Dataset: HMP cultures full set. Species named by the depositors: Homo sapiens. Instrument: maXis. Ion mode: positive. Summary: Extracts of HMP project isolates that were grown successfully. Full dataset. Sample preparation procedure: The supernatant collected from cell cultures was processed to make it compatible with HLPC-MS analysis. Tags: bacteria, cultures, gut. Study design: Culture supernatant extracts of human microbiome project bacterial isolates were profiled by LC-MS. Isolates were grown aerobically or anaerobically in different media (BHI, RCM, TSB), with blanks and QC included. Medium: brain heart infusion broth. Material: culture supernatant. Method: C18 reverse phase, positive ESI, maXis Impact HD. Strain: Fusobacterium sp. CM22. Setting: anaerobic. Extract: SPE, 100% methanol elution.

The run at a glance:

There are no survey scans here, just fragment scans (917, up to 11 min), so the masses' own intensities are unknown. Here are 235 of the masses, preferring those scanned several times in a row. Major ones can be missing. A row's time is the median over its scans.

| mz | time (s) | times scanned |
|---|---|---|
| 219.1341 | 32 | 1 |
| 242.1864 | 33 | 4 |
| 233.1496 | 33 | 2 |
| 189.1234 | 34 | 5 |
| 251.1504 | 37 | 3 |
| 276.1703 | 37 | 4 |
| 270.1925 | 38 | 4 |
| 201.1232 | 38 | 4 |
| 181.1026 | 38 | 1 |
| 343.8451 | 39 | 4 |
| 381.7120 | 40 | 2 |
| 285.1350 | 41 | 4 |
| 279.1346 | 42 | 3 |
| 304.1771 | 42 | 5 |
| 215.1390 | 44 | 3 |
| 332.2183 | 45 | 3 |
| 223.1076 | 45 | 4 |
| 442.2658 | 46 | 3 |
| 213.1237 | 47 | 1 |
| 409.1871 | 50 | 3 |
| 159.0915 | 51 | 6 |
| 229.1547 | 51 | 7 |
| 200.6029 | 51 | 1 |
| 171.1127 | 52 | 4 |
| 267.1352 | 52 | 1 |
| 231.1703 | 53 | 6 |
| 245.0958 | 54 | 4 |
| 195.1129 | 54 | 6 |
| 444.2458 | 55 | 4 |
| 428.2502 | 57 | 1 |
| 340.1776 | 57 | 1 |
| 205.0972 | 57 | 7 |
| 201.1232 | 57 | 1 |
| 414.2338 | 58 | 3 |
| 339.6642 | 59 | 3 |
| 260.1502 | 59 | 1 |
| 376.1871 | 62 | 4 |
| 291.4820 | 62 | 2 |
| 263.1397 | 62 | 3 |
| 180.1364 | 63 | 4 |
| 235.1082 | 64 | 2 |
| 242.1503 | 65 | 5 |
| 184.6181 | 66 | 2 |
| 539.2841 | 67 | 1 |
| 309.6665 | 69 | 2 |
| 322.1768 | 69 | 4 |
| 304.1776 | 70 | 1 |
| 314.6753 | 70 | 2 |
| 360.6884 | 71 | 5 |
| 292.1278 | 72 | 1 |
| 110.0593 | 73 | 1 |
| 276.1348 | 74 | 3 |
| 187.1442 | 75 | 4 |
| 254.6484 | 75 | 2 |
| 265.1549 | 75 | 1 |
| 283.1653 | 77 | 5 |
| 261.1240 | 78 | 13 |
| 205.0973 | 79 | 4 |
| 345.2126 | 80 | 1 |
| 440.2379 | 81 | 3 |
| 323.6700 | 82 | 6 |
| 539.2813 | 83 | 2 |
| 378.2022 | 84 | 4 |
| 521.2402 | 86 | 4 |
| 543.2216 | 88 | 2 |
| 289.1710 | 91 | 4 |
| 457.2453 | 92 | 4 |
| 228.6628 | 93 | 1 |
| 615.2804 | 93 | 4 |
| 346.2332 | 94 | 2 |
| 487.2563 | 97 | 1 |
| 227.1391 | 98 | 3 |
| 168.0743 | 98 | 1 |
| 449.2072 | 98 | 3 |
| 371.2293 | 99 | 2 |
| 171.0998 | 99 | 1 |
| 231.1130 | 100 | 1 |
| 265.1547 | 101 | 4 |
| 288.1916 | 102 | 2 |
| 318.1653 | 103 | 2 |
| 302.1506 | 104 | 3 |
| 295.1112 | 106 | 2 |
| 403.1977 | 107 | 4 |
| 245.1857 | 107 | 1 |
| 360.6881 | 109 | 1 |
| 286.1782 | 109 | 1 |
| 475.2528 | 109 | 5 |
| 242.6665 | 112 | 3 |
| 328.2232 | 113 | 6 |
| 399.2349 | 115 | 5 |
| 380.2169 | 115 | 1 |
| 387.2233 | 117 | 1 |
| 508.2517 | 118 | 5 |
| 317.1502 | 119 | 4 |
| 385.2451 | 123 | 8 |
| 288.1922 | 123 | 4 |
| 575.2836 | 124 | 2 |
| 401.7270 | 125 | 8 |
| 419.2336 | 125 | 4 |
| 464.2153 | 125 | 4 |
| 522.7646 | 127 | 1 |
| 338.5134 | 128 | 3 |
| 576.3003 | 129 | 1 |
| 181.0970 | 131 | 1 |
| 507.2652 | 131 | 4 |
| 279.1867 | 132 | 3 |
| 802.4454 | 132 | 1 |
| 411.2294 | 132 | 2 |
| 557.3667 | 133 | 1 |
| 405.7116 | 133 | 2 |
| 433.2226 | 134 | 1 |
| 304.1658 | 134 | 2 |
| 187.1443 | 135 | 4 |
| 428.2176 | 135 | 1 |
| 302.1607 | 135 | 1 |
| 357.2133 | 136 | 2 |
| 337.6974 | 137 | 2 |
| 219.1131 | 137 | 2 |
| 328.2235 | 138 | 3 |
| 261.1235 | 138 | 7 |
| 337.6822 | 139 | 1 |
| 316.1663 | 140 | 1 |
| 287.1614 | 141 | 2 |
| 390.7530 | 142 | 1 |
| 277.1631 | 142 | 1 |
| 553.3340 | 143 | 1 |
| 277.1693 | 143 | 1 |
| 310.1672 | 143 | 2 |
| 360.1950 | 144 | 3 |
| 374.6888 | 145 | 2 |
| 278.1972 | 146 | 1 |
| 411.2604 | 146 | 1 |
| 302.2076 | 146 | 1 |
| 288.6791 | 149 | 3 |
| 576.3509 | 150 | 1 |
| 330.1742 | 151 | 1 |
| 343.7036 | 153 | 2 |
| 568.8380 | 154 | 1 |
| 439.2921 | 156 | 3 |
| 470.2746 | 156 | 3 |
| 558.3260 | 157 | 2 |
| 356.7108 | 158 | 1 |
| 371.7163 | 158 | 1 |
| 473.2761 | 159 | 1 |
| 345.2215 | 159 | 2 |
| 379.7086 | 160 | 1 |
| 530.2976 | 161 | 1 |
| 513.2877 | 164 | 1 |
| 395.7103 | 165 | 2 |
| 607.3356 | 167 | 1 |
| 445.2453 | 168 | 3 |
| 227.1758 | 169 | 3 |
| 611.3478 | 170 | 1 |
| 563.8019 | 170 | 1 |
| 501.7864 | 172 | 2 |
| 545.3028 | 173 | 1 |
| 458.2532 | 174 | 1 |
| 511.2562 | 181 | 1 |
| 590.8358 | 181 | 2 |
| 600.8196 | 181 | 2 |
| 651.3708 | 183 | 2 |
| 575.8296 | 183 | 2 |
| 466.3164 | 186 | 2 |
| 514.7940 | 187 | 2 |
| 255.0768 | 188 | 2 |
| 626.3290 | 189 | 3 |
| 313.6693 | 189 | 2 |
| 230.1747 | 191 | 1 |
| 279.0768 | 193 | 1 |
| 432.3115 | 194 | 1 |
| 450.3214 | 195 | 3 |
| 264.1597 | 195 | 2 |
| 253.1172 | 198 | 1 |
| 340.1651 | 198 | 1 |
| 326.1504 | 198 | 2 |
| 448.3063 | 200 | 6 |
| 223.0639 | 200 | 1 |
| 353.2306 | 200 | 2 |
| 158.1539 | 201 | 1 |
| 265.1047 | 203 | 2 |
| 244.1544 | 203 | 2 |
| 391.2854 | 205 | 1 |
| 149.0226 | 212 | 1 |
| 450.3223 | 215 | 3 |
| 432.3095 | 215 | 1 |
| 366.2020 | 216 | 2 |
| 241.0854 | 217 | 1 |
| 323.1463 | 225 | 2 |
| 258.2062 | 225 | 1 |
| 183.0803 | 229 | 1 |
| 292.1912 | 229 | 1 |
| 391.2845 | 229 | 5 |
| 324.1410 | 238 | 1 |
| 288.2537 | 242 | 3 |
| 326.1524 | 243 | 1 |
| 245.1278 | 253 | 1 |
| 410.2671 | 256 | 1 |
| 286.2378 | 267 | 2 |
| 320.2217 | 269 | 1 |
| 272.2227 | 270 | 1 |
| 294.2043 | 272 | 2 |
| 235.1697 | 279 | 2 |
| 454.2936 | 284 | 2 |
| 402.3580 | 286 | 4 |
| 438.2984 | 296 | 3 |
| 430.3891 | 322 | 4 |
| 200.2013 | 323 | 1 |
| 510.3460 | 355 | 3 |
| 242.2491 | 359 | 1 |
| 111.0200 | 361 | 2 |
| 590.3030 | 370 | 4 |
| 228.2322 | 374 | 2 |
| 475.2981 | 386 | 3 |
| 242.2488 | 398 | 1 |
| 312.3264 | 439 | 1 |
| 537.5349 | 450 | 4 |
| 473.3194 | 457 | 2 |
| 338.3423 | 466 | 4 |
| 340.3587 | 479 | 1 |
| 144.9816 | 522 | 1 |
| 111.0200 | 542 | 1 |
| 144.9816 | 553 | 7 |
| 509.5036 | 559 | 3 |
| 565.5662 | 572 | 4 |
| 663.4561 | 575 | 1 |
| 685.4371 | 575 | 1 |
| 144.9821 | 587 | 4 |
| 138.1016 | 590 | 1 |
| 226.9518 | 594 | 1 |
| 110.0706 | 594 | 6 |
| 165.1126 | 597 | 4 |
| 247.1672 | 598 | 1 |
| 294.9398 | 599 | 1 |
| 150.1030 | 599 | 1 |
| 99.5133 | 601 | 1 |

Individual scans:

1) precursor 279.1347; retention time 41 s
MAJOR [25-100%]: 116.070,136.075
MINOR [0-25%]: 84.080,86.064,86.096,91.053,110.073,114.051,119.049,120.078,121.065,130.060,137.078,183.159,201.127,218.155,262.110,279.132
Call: C14H18N2O4, [M+H]+: tyrosyl-proline or an isomer (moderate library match). NC(Cc1ccc(O)cc1)C(=O)N1CCCC1C(=O)O. (Carboxylic acids and derivatives).
Peaks: 84.080: C5H10N+ (C9H9NO4 lost) | 86.096: C5H12N+ (C9H7NO4 lost) | 91.053: C7H7+ (C7H12N2O4 lost) | 116.070: C5H10NO2+ (C9H9NO2 lost) | 119.049: C8H7O+ (C6H12N2O3 lost) | 121.065: C8H9O+ (C6H10N2O3 lost) | 136.075: C8H10NO+ (C6H9NO3 lost) | 279.132: C14H19N2O4+ precursor

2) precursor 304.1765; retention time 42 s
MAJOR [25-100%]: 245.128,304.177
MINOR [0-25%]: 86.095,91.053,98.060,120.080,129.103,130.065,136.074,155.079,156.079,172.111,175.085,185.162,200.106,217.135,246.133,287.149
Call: Likely N=C(N)NCCCC1NC(=O)C(Cc2ccccc2)NC1=O or a close isomer (C15H21N5O2, [M+H]+). (p = 0.75). Likely class: Carboxylic acids and derivatives.
Peaks: 86.095: C5H12N+ | 91.053: C7H7+ | 98.060: C5H8NO+ | 129.103: C6H13N2O+ (C9H9N3O lost) | 130.065: C9H8N+ (C6H14N4O2 lost) | 136.074: C8H10NO+ (C7H12N4O lost) | 156.079: C11H10N+ (C4H12N4O2 lost) | 172.111: C12H14N+ (C3H8N4O2 lost) | 175.085: C8H9N5+• | 200.106: C13H14NO+ (C2H8N4O lost) | 245.128: C14H17N2O2+ (CH5N3 lost) | 287.149: C15H19N4O2+ (NH3 lost) | 304.177: C15H22N5O2+ precursor

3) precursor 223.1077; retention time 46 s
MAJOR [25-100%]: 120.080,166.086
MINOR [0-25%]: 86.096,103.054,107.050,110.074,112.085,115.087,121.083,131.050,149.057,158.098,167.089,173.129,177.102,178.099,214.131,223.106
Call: Glycyl-L-phenylalanine, C11H14N2O3, [M+H]+, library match (level 2). SMILES NCC(=O)NC(Cc1ccccc1)C(=O)O. Belongs to Carboxylic acids and derivatives.
Peaks: 103.054: C8H7+ (C3H8N2O3 lost) | 166.086: C9H12NO2+ (C2H3NO lost) | 177.102: C10H13N2O+ (CH2O2 lost) | 223.106: C11H15N2O3+ precursor

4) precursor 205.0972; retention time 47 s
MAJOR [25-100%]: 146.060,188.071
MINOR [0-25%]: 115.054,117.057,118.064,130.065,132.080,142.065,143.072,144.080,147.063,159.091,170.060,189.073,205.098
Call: Tryptophan, C11H12N2O2, [M+H]+, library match (level 2). SMILES c1ccc2c(CC(N)C(=O)O)c[nH]c2c1 Alternative with the same formula: O=C(O)CNCc1c[nH]c2ccccc12.
Peaks: 115.054: C9H7+ (C2H6N2O2 lost) | 118.064: C8H8N+ (C3H5NO2 lost) | 130.065: C9H8N+ (C2H5NO2 lost) | 132.080: C9H10N+ (C2H3NO2 lost) | 142.065: C10H8N+ (CH5NO2 lost) | 144.080: C10H10N+ (CH3NO2 lost) | 146.060: C9H8NO+ (C2H5NO lost) | 159.091: C10H11N2+ (CH2O2 lost) | 170.060: C11H8NO+ (H2O + NH3 lost) | 188.071: C11H10NO2+ (NH3 lost) | 205.098: C11H13N2O2+ precursor

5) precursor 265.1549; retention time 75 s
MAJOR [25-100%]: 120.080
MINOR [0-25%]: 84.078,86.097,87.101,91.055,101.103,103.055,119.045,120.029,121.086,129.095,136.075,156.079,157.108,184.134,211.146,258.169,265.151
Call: Tentatively Phenylalanylvaline, CC(C)C(NC(=O)C(N)Cc1ccccc1)C(=O)O or a related isomer (C14H20N2O3, [M+H]+). (p = 0.58). Likely class: Carboxylic acids and derivatives.
Candidates for C14H20N2O3 [M+H]+, with the chance of each: Phenylalanylvaline, CC(C)C(NC(=O)C(N)Cc1ccccc1)C(=O)O, p=0.22 | something else, p=0.78
Peaks: 119.045: C3H7N2O3+ (C11H14 lost) | 136.075: C8H10NO+ (C6H11NO2 lost) | 156.079: C11H10N+ | 265.151: C14H21N2O3+ precursor

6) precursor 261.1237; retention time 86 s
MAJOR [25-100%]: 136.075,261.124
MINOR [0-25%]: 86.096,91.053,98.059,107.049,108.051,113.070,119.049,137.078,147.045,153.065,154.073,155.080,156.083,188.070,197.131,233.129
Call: Level 3: C14H16N2O3 | [M+H]+ | cyclo(tyrosyl-prolyl) or isomer | O=C1C(Cc2ccc(O)cc2)N=C(O)C2CCCN12. Compound class: Organic acids and derivatives / Carboxylic acids and derivatives.
Peaks: 91.053: C7H7+ (C7H10N2O3 lost) | 98.059: C5H8NO+ (C9H9NO2 lost) | 107.049: C7H7O+ (C7H10N2O2 lost) | 113.070: C5H9N2O+ (C9H8O2 lost) | 119.049: C8H7O+ (C6H10N2O2 lost) | 136.075: C8H10NO+ (C6H7NO2 lost) | 153.065: C7H9N2O2+ (C7H8O lost) | 154.073: C7H10N2O2+• | 155.080: C7H11N2O2+ (C7H6O lost) | 261.124: C14H17N2O3+ precursor

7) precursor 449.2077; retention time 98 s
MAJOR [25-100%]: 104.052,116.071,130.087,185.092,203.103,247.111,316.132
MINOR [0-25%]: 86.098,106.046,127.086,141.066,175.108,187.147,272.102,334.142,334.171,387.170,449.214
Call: Likely CSCCC(NC(=O)C(NC(=O)C(N)C(C)O)C(C)O)C(=O)N1CCCC1C(=O)O or a close isomer (C18H32N4O7S, [M+H]+). (p = 0.75). Likely class: Carboxylic acids and derivatives.
Peaks: 104.052: C4H10NS+ | 116.071: C5H10NO2+ | 127.086: C6H11N2O+ | 141.066: C6H9N2O2+ | 185.092: C8H13N2O3+ | 187.147: C14H19+ | 334.142: C13H24N3O5S+ (C5H9NO2 lost)

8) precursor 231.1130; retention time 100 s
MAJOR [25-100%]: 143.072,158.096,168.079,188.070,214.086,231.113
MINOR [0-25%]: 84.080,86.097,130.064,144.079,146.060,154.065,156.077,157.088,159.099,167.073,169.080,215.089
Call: Formula C13H14N2O2, ion [M+H]+. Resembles Tetrahydroharman-3-carboxylic acid (CC1NC(C(=O)O)Cc2c1[nH]c1ccccc21) but not peak for peak; possibly an isomer.
Peaks: 130.064: C9H8N+ (C4H7NO2 lost) | 143.072: C10H9N+• | 146.060: C9H8NO+ (C4H7NO lost) | 158.096: C11H12N+ (C2H3NO2 lost) | 167.073: C12H9N+• | 168.079: C12H10N+ (CH5NO2 lost) | 188.070: C11H10NO2+ (C2H5N lost) | 214.086: C13H12NO2+ (NH3 lost) | 231.113: C13H15N2O2+ precursor

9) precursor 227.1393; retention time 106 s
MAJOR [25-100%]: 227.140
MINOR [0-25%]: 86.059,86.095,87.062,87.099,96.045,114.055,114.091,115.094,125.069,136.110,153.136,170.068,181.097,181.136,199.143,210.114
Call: cyclo(L-Leu-L-4-Hyp), C11H18N2O3, [M+H]+, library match (level 2). SMILES CC(C)CC1NC(=O)C2CC(O)CN2C1=O A positional isomer or stereoisomer could give the same spectrum.
Peaks: 86.059: C4H8NO+ (C7H11NO2 lost) | 86.095: C5H12N+ (C6H7NO3 lost) | 114.055: C5H8NO2+ (C6H11NO lost) | 114.091: C6H12NO+ (C5H7NO2 lost) | 199.143: C10H19N2O2+ (CO lost) | 227.140: C11H19N2O3+ precursor

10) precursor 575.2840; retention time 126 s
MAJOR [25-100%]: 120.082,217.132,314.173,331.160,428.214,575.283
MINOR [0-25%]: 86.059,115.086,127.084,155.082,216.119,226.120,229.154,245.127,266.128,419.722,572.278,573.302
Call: Tentatively NC(=O)CCC(NC(=O)C1CCCN1C(=O)C1CCCN1C(=O)C(N)Cc1ccccc1)C(=O)NC(CO)C(=O)O or a related isomer (C27H38N6O8, [M+H]+). (p = 0.69). Likely class: Polypeptides. A better scan would help confirm this.
Peaks: 86.059: C4H8NO+ | 115.086: C5H11N2O+ | 226.120: C13H14N4+• | 229.154: C11H21N2O3+ | 245.127: C14H17N2O2+ | 266.128: C16H16N3O+ | 331.160: C13H23N4O6+ | 575.283: C27H39N6O8+ precursor

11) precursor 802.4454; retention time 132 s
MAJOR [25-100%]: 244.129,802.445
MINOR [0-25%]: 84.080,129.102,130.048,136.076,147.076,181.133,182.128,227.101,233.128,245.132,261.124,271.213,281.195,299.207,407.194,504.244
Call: Tentatively CC(NC(=O)C(N)CCCCN)C(=O)NC(C(=O)N1CCCC1C(=O)NC(Cc1ccc(O)cc1)C(=O)N1CCCC1C(=O)NC(CCC(N)=O)C(=O)O)C(C)C or a related isomer (C38H59N9O10, [M+H]+). (p = 0.55). Likely class: Carboxylic acids and derivatives.
Peaks: 84.080: C5H10N+ | 129.102: C6H13N2O+ | 147.076: C5H11N2O3+ | 181.133: C10H17N2O+ | 182.128: C9H16N3O+ | 227.101: C10H15N2O4+ | 233.128: C13H17N2O2+ | 281.195: C13H29O6+ | 299.207: C14H27N4O3+ | 802.445: C38H60N9O10+ precursor

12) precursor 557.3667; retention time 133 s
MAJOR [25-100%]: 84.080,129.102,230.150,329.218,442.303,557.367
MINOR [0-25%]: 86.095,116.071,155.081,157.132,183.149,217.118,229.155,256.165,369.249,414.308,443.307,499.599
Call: Tentatively CCC(C)C(NC(=O)C(NC(=O)C(CCCCN)NC(=O)C(N)C(C)O)C(C)C)C(=O)N1CCCC1C(=O)O or a related isomer (C26H48N6O7, [M+H]+). (p = 0.51).
Candidates for C26H48N6O7 [M+H]+, with the chance of each: CCC(C)C(NC(=O)C(NC(=O)C(CCCCN)NC(=O)C(N)C(C)O)C(C)C)C(=O)N1CCCC1C(=O)O, p=0.16 | something else, p=0.84
Peaks: 84.080: C5H10N+ | 86.095: C5H12N+ | 116.071: C5H10NO2+ | 129.102: C6H13N2O+ | 155.081: C7H11N2O2+ | 157.132: C8H17N2O+ | 183.149: C10H19N2O+ | 230.150: C10H20N3O3+ | 256.165: C12H22N3O3+ | 557.367: C26H49N6O7+ precursor

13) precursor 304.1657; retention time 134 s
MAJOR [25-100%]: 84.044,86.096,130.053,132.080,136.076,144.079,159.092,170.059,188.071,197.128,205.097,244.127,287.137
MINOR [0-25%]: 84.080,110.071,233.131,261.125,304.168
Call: Likely Val-trp, CC(C)C(N)C(=O)NC(Cc1c[nH]c2ccccc12)C(=O)O or a close isomer (C16H21N3O3, [M+H]+). (p = 0.78). Likely class: Carboxylic acids and derivatives.
Candidates for C16H21N3O3 [M+H]+, with the chance of each: Val-trp, CC(C)C(N)C(=O)NC(Cc1c[nH]c2ccccc12)C(=O)O, p=0.18 | 2-(2-aminopentanoylamino)-3-(1H-indol-3-yl)propanoic acid, CCCC(N)C(=O)NC(Cc1c[nH]c2ccccc12)C(=O)O, p=0.09 | tryptophylvaline, CC(C)C(NC(=O)C(N)Cc1c[nH]c2ccccc12)C(=O)O, p=0.04 | something else, p=0.69
Peaks: 84.044: C4H6NO+ | 84.080: C5H10N+ | 86.096: C5H12N+ | 110.071: C5H8N3+ (C11H14O3 lost) | 130.053: C8H6N2+• | 132.080: C9H10N+ (C7H12N2O3 lost) | 136.076: C8H10NO+ (C8H12N2O2 lost) | 144.079: C10H10N+ (C6H12N2O3 lost) | 159.092: C10H11N2+ (C6H11NO3 lost) | 170.059: C11H8NO+ (C5H14N2O2 lost) | 188.071: C11H10NO2+ (C5H12N2O lost) | 197.128: C10H17N2O2+ (C6H5NO lost) | 205.097: C11H13N2O2+ (C5H9NO lost) | 287.137: C16H19N2O3+ (NH3 lost)

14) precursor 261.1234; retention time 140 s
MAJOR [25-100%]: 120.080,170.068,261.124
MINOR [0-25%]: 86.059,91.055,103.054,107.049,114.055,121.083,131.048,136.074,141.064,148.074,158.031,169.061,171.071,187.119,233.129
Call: [M+H]+ of C14H16N2O3. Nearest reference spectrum cyclo(Phe-4-Hyp), O=C1NC(Cc2ccccc2)C(=O)N2CC(O)CC12; the fit is partial, so an isomer is as likely.
Peaks: 103.054: C8H7+ (C6H10N2O3 lost) | 114.055: C5H8NO2+ (C9H9NO lost) | 131.048: C9H7O+ (C5H10N2O2 lost) | 170.068: C7H10N2O3+• | 261.124: C14H17N2O3+ precursor

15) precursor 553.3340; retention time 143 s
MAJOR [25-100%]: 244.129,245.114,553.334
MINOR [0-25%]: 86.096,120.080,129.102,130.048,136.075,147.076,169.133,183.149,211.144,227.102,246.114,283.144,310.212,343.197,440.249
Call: Tentatively CC(C)CC(N)C(=O)N1CCCC1C(=O)NC(C(=O)N1CCCC1C(=O)NC(CCC(N)=O)C(=O)O)C(C)C or a related isomer (C26H44N6O7, [M+H]+). (p = 0.58).
Peaks: 86.096: C5H12N+ | 130.048: C5H8NO3+ | 136.075: C8H10NO+ | 147.076: C5H11N2O3+ | 183.149: C10H19N2O+ | 245.114: C11H13N6O+ | 283.144: C17H19N2O2+ | 343.197: C15H27N4O5+ | 553.334: C26H45N6O7+ precursor

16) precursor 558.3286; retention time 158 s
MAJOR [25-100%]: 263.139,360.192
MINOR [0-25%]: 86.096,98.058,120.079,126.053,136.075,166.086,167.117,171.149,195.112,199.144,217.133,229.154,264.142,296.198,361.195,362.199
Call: Likely CC(C)C(N)C(=O)NC(C(=O)N1CCCC1C(=O)N1CCCC1C(=O)NC(Cc1ccccc1)C(=O)O)C(C)C or a close isomer (C29H43N5O6, [M+H]+). (p = 0.78) Likely class: Polypeptides.

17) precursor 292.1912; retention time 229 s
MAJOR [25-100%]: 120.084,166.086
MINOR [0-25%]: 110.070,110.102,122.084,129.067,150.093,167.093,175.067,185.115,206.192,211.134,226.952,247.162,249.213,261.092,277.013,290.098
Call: Tentatively Phe-C8:0, CCCCCCCC(=O)NC(Cc1ccccc1)C(=O)O or a related isomer (C17H25NO3, [M+H]+). A better scan would help confirm this. (p = 0.68).
Candidates for C17H25NO3 [M+H]+, with the chance of each: Phe-C8:0, CCCCCCCC(=O)NC(Cc1ccccc1)C(=O)O, p=0.37 | CC(C)CCCCC(=O)NC(Cc1ccccc1)C(=O)O (in silico), p=0.03 | something else, p=0.60
Peaks: 166.086: C9H12NO2+ (C8H14O lost) | 167.093: C9H13NO2+•

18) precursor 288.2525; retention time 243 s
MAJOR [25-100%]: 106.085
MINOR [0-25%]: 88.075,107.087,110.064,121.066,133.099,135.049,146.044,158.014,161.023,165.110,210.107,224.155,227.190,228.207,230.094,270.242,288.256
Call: Tentatively Lauryl diethanolamide, CCCCCCCCCCCC(=O)N(CCO)CCO or a related isomer (C16H33NO3, [M+H]+). (p = 0.58).
Peaks: 88.075: C4H10NO+ | 106.085: C4H12NO2+ (C12H22O lost) | 270.242: C16H32NO2+ (H2O lost)

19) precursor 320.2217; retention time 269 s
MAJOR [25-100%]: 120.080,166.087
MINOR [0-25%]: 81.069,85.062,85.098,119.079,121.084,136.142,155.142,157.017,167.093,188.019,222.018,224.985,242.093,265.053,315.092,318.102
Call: Likely Phe-C10:0, CCCCCCCCCC(=O)NC(Cc1ccccc1)C(=O)O or a close isomer (C19H29NO3, [M+H]+). (p = 0.70). Likely class: Carboxylic acids and derivatives. A better scan would help confirm this.
Candidates for C19H29NO3 [M+H]+, with the chance of each: Phe-C10:0, CCCCCCCCCC(=O)NC(Cc1ccccc1)C(=O)O, p=0.38 | 2-(3,7-dimethyloctanoylamino)-3-phenylpropanoic acid, CC(C)CCCC(C)CC(=O)NC(Cc1ccccc1)C(=O)O, p=0.11 | something else, p=0.51
Peaks: 81.069: C6H9+ | 155.142: C10H19O+ (C9H11NO2 lost) | 166.087: C9H12NO2+ (C10H18O lost)

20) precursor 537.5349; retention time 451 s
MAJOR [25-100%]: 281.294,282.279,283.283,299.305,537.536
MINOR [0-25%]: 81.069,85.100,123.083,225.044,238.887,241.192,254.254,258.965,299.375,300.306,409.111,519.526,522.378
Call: Tentatively N-[2-(hexadecanoylamino)ethyl]hexadecanamide, CCCCCCCCCCCCCCCC(=O)NCCNC(=O)CCCCCCCCCCCCCCC or a related isomer (C34H68N2O2, [M+H]+). (p = 0.67).
Peaks: 281.294: C18H37N2+ | 282.279: C18H36NO+ | 299.305: C18H39N2O+ | 537.536: C34H69N2O2+ precursor

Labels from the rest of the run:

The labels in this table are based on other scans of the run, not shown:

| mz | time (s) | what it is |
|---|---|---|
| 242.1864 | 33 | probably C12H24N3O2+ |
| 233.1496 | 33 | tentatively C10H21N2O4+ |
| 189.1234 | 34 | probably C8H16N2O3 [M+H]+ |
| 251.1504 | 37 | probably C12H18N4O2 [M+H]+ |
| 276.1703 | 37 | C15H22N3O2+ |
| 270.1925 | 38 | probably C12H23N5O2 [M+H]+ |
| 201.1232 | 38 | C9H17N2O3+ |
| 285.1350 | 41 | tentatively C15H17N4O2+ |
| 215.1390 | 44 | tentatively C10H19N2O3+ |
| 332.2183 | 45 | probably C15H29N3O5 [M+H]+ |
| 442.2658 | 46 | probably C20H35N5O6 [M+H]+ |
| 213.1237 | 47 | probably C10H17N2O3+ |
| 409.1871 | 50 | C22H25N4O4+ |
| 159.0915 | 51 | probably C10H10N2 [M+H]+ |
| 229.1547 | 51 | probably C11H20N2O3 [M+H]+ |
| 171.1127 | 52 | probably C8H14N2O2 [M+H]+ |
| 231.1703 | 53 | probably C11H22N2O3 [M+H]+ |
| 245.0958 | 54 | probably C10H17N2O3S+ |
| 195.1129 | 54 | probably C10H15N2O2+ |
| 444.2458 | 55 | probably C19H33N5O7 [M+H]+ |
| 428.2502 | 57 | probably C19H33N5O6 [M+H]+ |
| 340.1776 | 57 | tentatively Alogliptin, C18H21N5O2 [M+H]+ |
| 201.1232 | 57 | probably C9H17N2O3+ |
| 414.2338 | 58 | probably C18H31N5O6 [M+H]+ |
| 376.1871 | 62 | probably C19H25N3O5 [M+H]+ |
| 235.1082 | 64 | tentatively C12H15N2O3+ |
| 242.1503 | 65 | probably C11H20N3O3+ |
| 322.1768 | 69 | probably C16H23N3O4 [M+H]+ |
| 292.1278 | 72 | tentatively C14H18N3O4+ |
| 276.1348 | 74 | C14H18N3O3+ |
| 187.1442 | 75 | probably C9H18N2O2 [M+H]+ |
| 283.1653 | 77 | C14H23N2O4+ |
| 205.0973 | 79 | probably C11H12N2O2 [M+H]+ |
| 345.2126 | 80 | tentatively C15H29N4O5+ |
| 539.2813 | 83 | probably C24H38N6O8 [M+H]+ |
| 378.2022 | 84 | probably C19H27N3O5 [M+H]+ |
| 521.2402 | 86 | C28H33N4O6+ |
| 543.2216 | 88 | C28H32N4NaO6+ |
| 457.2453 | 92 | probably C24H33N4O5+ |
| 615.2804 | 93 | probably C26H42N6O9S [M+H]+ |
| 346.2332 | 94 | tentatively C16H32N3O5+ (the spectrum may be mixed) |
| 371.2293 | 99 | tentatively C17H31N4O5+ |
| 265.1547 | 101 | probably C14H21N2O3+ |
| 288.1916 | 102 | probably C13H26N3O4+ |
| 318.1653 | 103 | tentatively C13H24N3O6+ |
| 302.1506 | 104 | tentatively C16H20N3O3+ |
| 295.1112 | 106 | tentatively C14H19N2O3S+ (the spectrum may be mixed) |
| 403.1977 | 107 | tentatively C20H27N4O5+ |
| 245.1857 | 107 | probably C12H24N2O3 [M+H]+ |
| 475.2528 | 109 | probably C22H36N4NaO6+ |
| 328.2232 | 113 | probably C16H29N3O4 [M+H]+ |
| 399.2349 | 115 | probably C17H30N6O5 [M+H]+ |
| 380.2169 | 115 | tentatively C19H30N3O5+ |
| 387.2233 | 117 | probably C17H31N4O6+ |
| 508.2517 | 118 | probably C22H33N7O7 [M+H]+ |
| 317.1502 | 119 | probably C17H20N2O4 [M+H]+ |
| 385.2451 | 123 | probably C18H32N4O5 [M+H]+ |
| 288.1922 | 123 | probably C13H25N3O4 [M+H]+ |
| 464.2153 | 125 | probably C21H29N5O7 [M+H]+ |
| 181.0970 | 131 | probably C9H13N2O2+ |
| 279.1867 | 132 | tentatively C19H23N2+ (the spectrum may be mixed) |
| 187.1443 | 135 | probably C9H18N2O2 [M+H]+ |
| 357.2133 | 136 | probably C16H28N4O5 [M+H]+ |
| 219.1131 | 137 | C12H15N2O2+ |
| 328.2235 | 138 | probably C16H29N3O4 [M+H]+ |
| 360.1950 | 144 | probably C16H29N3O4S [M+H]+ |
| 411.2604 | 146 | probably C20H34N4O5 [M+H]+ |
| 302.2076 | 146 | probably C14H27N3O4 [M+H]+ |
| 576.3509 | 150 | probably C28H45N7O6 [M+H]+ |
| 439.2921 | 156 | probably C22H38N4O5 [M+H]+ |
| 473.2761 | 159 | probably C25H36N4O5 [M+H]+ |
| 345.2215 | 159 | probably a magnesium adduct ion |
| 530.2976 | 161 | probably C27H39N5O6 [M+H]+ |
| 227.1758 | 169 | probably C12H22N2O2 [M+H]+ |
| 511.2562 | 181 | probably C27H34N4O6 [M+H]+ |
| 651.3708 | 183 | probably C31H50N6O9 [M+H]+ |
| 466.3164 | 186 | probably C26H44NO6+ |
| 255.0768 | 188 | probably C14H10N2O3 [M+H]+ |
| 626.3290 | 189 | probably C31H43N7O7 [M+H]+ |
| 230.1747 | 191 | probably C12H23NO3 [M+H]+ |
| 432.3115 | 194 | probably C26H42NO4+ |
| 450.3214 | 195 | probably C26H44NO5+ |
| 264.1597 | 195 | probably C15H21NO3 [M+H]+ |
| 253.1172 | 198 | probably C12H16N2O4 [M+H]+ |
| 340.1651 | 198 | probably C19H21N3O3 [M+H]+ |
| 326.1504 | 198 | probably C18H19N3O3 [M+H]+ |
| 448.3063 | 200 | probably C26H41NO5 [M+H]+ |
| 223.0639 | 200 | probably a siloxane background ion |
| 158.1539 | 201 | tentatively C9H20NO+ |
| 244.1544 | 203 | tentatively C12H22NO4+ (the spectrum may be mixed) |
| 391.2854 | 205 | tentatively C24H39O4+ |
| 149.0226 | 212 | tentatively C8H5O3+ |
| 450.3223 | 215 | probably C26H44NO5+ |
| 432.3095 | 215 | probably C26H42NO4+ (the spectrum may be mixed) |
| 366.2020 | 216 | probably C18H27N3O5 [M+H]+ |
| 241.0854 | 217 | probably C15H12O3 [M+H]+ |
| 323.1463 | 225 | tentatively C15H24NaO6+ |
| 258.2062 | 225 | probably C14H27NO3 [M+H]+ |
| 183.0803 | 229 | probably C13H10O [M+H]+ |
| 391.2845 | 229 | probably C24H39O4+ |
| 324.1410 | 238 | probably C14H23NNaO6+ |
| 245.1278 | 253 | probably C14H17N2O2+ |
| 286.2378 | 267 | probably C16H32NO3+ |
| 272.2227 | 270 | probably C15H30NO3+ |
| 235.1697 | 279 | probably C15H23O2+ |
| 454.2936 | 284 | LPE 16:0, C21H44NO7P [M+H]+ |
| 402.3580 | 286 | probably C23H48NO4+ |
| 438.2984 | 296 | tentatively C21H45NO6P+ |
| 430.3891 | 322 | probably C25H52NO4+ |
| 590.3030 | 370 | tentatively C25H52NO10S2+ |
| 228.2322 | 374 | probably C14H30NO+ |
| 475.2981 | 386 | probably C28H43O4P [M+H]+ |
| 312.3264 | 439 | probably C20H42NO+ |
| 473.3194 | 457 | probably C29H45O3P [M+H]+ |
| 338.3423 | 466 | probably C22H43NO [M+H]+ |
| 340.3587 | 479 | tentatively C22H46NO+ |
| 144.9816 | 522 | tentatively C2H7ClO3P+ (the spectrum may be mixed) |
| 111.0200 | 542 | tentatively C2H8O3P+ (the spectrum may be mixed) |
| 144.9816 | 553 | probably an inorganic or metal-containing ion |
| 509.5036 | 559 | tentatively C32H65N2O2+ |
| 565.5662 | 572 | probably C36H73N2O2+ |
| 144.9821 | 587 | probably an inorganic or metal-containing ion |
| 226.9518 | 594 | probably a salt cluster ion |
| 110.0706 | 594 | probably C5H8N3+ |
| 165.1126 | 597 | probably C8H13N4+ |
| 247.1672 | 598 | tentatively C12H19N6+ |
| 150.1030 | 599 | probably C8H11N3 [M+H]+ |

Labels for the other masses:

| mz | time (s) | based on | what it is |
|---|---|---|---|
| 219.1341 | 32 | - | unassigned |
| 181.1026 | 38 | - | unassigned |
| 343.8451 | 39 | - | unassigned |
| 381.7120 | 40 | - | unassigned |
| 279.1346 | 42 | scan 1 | tentatively tyrosyl-proline or an isomer, C14H18N2O4 [M+H]+ |
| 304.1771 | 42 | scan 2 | likely N=C(N)NCCCC1NC(=O)C(Cc2ccccc2)NC1=O or an isomer, C15H21N5O2 [M+H]+ |
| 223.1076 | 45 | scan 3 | putatively Glycyl-L-phenylalanine, C11H14N2O3 [M+H]+ |
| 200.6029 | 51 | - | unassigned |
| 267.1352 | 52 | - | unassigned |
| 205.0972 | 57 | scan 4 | putatively Tryptophan or an isomer, C11H12N2O2 [M+H]+ |
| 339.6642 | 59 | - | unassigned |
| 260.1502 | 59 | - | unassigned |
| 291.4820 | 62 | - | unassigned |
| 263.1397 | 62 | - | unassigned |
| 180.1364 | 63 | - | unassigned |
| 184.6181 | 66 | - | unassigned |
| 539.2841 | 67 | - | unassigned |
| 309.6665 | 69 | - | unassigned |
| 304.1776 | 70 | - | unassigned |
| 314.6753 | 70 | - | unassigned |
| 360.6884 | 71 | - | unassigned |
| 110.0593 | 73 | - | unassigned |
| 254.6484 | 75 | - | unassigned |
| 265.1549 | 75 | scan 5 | tentatively Phenylalanylvaline or an isomer, C14H20N2O3 [M+H]+ |
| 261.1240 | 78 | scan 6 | tentatively cyclo(tyrosyl-prolyl) or an isomer, C14H16N2O3 [M+H]+ |
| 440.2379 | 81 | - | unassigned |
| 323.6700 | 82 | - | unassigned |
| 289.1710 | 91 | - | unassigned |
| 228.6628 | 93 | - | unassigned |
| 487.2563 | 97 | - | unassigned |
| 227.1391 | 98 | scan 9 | putatively cyclo(L-Leu-L-4-Hyp) or an isomer, C11H18N2O3 [M+H]+ |
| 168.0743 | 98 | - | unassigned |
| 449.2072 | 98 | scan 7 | likely CSCCC(NC(=O)C(NC(=O)C(N)C(C)O)C(C)O)C(=O)N1CCCC1C(=O)O or an isomer, C18H32N4O7S [M+H]+ |
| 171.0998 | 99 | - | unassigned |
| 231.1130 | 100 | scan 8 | tentatively Tetrahydroharman-3-carboxylic acid or an isomer, C13H14N2O2 [M+H]+ |
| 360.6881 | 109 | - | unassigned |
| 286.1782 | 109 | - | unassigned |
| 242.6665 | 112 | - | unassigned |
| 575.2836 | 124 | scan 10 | tentatively NC(=O)CCC(NC(=O)C1CCCN1C(=O)C1CCCN1C(=O)C(N)Cc1ccccc1)C(=O)NC(CO)C(=O)O or an isomer, C27H38N6O8 [M+H]+ |
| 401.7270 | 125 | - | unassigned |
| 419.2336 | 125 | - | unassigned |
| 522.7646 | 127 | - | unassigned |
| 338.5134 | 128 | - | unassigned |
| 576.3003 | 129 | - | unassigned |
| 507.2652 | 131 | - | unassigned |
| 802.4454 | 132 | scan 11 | tentatively CC(NC(=O)C(N)CCCCN)C(=O)NC(C(=O)N1CCCC1C(=O)NC(Cc1ccc(O)cc1)C(=O)N1CCCC1C(=O)NC(CCC(N)=O)C(=O)O)C(C)C or an isomer, C38H59N9O10 [M+H]+ |
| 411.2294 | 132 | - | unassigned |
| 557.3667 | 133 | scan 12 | tentatively CCC(C)C(NC(=O)C(NC(=O)C(CCCCN)NC(=O)C(N)C(C)O)C(C)C)C(=O)N1CCCC1C(=O)O or an isomer, C26H48N6O7 [M+H]+ |
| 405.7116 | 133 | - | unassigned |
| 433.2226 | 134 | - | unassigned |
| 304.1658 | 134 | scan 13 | likely Val-trp or an isomer, C16H21N3O3 [M+H]+ |
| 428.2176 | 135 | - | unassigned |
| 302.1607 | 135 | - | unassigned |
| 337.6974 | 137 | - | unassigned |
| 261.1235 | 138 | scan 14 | tentatively cyclo(Phe-4-Hyp) or an isomer, C14H16N2O3 [M+H]+ |
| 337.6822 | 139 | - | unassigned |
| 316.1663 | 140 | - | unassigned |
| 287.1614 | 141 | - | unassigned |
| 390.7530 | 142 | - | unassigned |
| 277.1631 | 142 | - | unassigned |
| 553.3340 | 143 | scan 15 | tentatively CC(C)CC(N)C(=O)N1CCCC1C(=O)NC(C(=O)N1CCCC1C(=O)NC(CCC(N)=O)C(=O)O)C(C)C or an isomer, C26H44N6O7 [M+H]+ |
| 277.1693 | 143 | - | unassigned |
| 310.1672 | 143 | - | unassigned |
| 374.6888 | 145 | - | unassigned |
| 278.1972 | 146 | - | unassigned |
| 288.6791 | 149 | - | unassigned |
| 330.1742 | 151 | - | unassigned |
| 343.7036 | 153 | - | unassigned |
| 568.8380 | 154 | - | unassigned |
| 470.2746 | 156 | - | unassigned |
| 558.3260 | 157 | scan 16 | likely CC(C)C(N)C(=O)NC(C(=O)N1CCCC1C(=O)N1CCCC1C(=O)NC(Cc1ccccc1)C(=O)O)C(C)C or an isomer, C29H43N5O6 [M+H]+ |
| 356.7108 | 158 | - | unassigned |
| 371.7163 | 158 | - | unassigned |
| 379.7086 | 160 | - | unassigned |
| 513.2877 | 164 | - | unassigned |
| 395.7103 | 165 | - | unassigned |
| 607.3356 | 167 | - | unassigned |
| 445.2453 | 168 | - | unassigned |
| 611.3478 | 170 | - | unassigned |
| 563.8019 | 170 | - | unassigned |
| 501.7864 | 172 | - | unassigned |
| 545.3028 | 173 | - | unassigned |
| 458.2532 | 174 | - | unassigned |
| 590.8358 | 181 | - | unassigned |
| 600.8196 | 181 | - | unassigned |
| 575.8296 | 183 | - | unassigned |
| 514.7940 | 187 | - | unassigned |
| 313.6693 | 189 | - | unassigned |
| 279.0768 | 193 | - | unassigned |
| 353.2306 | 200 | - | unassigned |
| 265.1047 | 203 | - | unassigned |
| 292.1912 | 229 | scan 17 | tentatively Phe-C8:0 or an isomer, C17H25NO3 [M+H]+ |
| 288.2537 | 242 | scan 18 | tentatively Lauryl diethanolamide or an isomer, C16H33NO3 [M+H]+, usually a lab contaminant |
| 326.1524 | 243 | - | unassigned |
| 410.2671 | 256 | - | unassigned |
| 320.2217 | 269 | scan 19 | likely Phe-C10:0 or an isomer, C19H29NO3 [M+H]+ |
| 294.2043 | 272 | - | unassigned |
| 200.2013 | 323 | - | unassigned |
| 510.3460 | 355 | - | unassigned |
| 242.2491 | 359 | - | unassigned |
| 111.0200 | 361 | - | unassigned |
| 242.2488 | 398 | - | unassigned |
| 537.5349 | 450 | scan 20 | tentatively N-[2-(hexadecanoylamino)ethyl]hexadecanamide or an isomer, C34H68N2O2 [M+H]+, usually a lab contaminant |
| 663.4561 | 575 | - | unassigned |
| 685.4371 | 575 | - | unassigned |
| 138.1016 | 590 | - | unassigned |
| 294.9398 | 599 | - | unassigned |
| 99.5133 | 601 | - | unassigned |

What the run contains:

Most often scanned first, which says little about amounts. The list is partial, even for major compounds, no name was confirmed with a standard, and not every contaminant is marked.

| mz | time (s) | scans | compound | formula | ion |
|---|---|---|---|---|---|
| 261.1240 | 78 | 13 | tentatively cyclo(tyrosyl-prolyl) or an isomer | C14H16N2O3 | [M+H]+ |
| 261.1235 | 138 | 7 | tentatively cyclo(Phe-4-Hyp) or an isomer | C14H16N2O3 | [M+H]+ |
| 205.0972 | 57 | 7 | putatively Tryptophan or an isomer | C11H12N2O2 | [M+H]+ |
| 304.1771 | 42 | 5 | likely N=C(N)NCCCC1NC(=O)C(Cc2ccccc2)NC1=O or an isomer | C15H21N5O2 | [M+H]+ |
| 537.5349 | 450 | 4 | tentatively N-[2-(hexadecanoylamino)ethyl]hexadecanamide or an isomer, usually a lab contaminant | C34H68N2O2 | [M+H]+ |
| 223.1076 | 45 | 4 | putatively Glycyl-L-phenylalanine | C11H14N2O3 | [M+H]+ |
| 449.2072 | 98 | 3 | likely CSCCC(NC(=O)C(NC(=O)C(N)C(C)O)C(C)O)C(=O)N1CCCC1C(=O)O or an isomer | C18H32N4O7S | [M+H]+ |
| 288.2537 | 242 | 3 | tentatively Lauryl diethanolamide or an isomer, usually a lab contaminant | C16H33NO3 | [M+H]+ |
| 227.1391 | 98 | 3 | putatively cyclo(L-Leu-L-4-Hyp) or an isomer | C11H18N2O3 | [M+H]+ |
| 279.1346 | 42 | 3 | tentatively tyrosyl-proline or an isomer | C14H18N2O4 | [M+H]+ |
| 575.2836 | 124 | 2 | tentatively NC(=O)CCC(NC(=O)C1CCCN1C(=O)C1CCCN1C(=O)C(N)Cc1ccccc1)C(=O)NC(CO)C(=O)O or an isomer | C27H38N6O8 | [M+H]+ |
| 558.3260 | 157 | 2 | likely CC(C)C(N)C(=O)NC(C(=O)N1CCCC1C(=O)N1CCCC1C(=O)NC(Cc1ccccc1)C(=O)O)C(C)C or an isomer | C29H43N5O6 | [M+H]+ |
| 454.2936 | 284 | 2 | LPE 16:0 | C21H44NO7P | [M+H]+ |
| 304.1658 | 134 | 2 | likely Val-trp or an isomer | C16H21N3O3 | [M+H]+ |
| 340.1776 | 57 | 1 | tentatively Alogliptin | C18H21N5O2 | [M+H]+ |
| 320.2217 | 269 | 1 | likely Phe-C10:0 or an isomer | C19H29NO3 | [M+H]+ |
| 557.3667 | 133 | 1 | tentatively CCC(C)C(NC(=O)C(NC(=O)C(CCCCN)NC(=O)C(N)C(C)O)C(C)C)C(=O)N1CCCC1C(=O)O or an isomer | C26H48N6O7 | [M+H]+ |
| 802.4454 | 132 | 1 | tentatively CC(NC(=O)C(N)CCCCN)C(=O)NC(C(=O)N1CCCC1C(=O)NC(Cc1ccc(O)cc1)C(=O)N1CCCC1C(=O)NC(CCC(N)=O)C(=O)O)C(C)C or an isomer | C38H59N9O10 | [M+H]+ |
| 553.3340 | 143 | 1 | tentatively CC(C)CC(N)C(=O)N1CCCC1C(=O)NC(C(=O)N1CCCC1C(=O)NC(CCC(N)=O)C(=O)O)C(C)C or an isomer | C26H44N6O7 | [M+H]+ |
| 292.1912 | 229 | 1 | tentatively Phe-C8:0 or an isomer | C17H25NO3 | [M+H]+ |
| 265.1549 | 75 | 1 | tentatively Phenylalanylvaline or an isomer | C14H20N2O3 | [M+H]+ |
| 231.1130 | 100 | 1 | tentatively Tetrahydroharman-3-carboxylic acid or an isomer | C13H14N2O2 | [M+H]+ |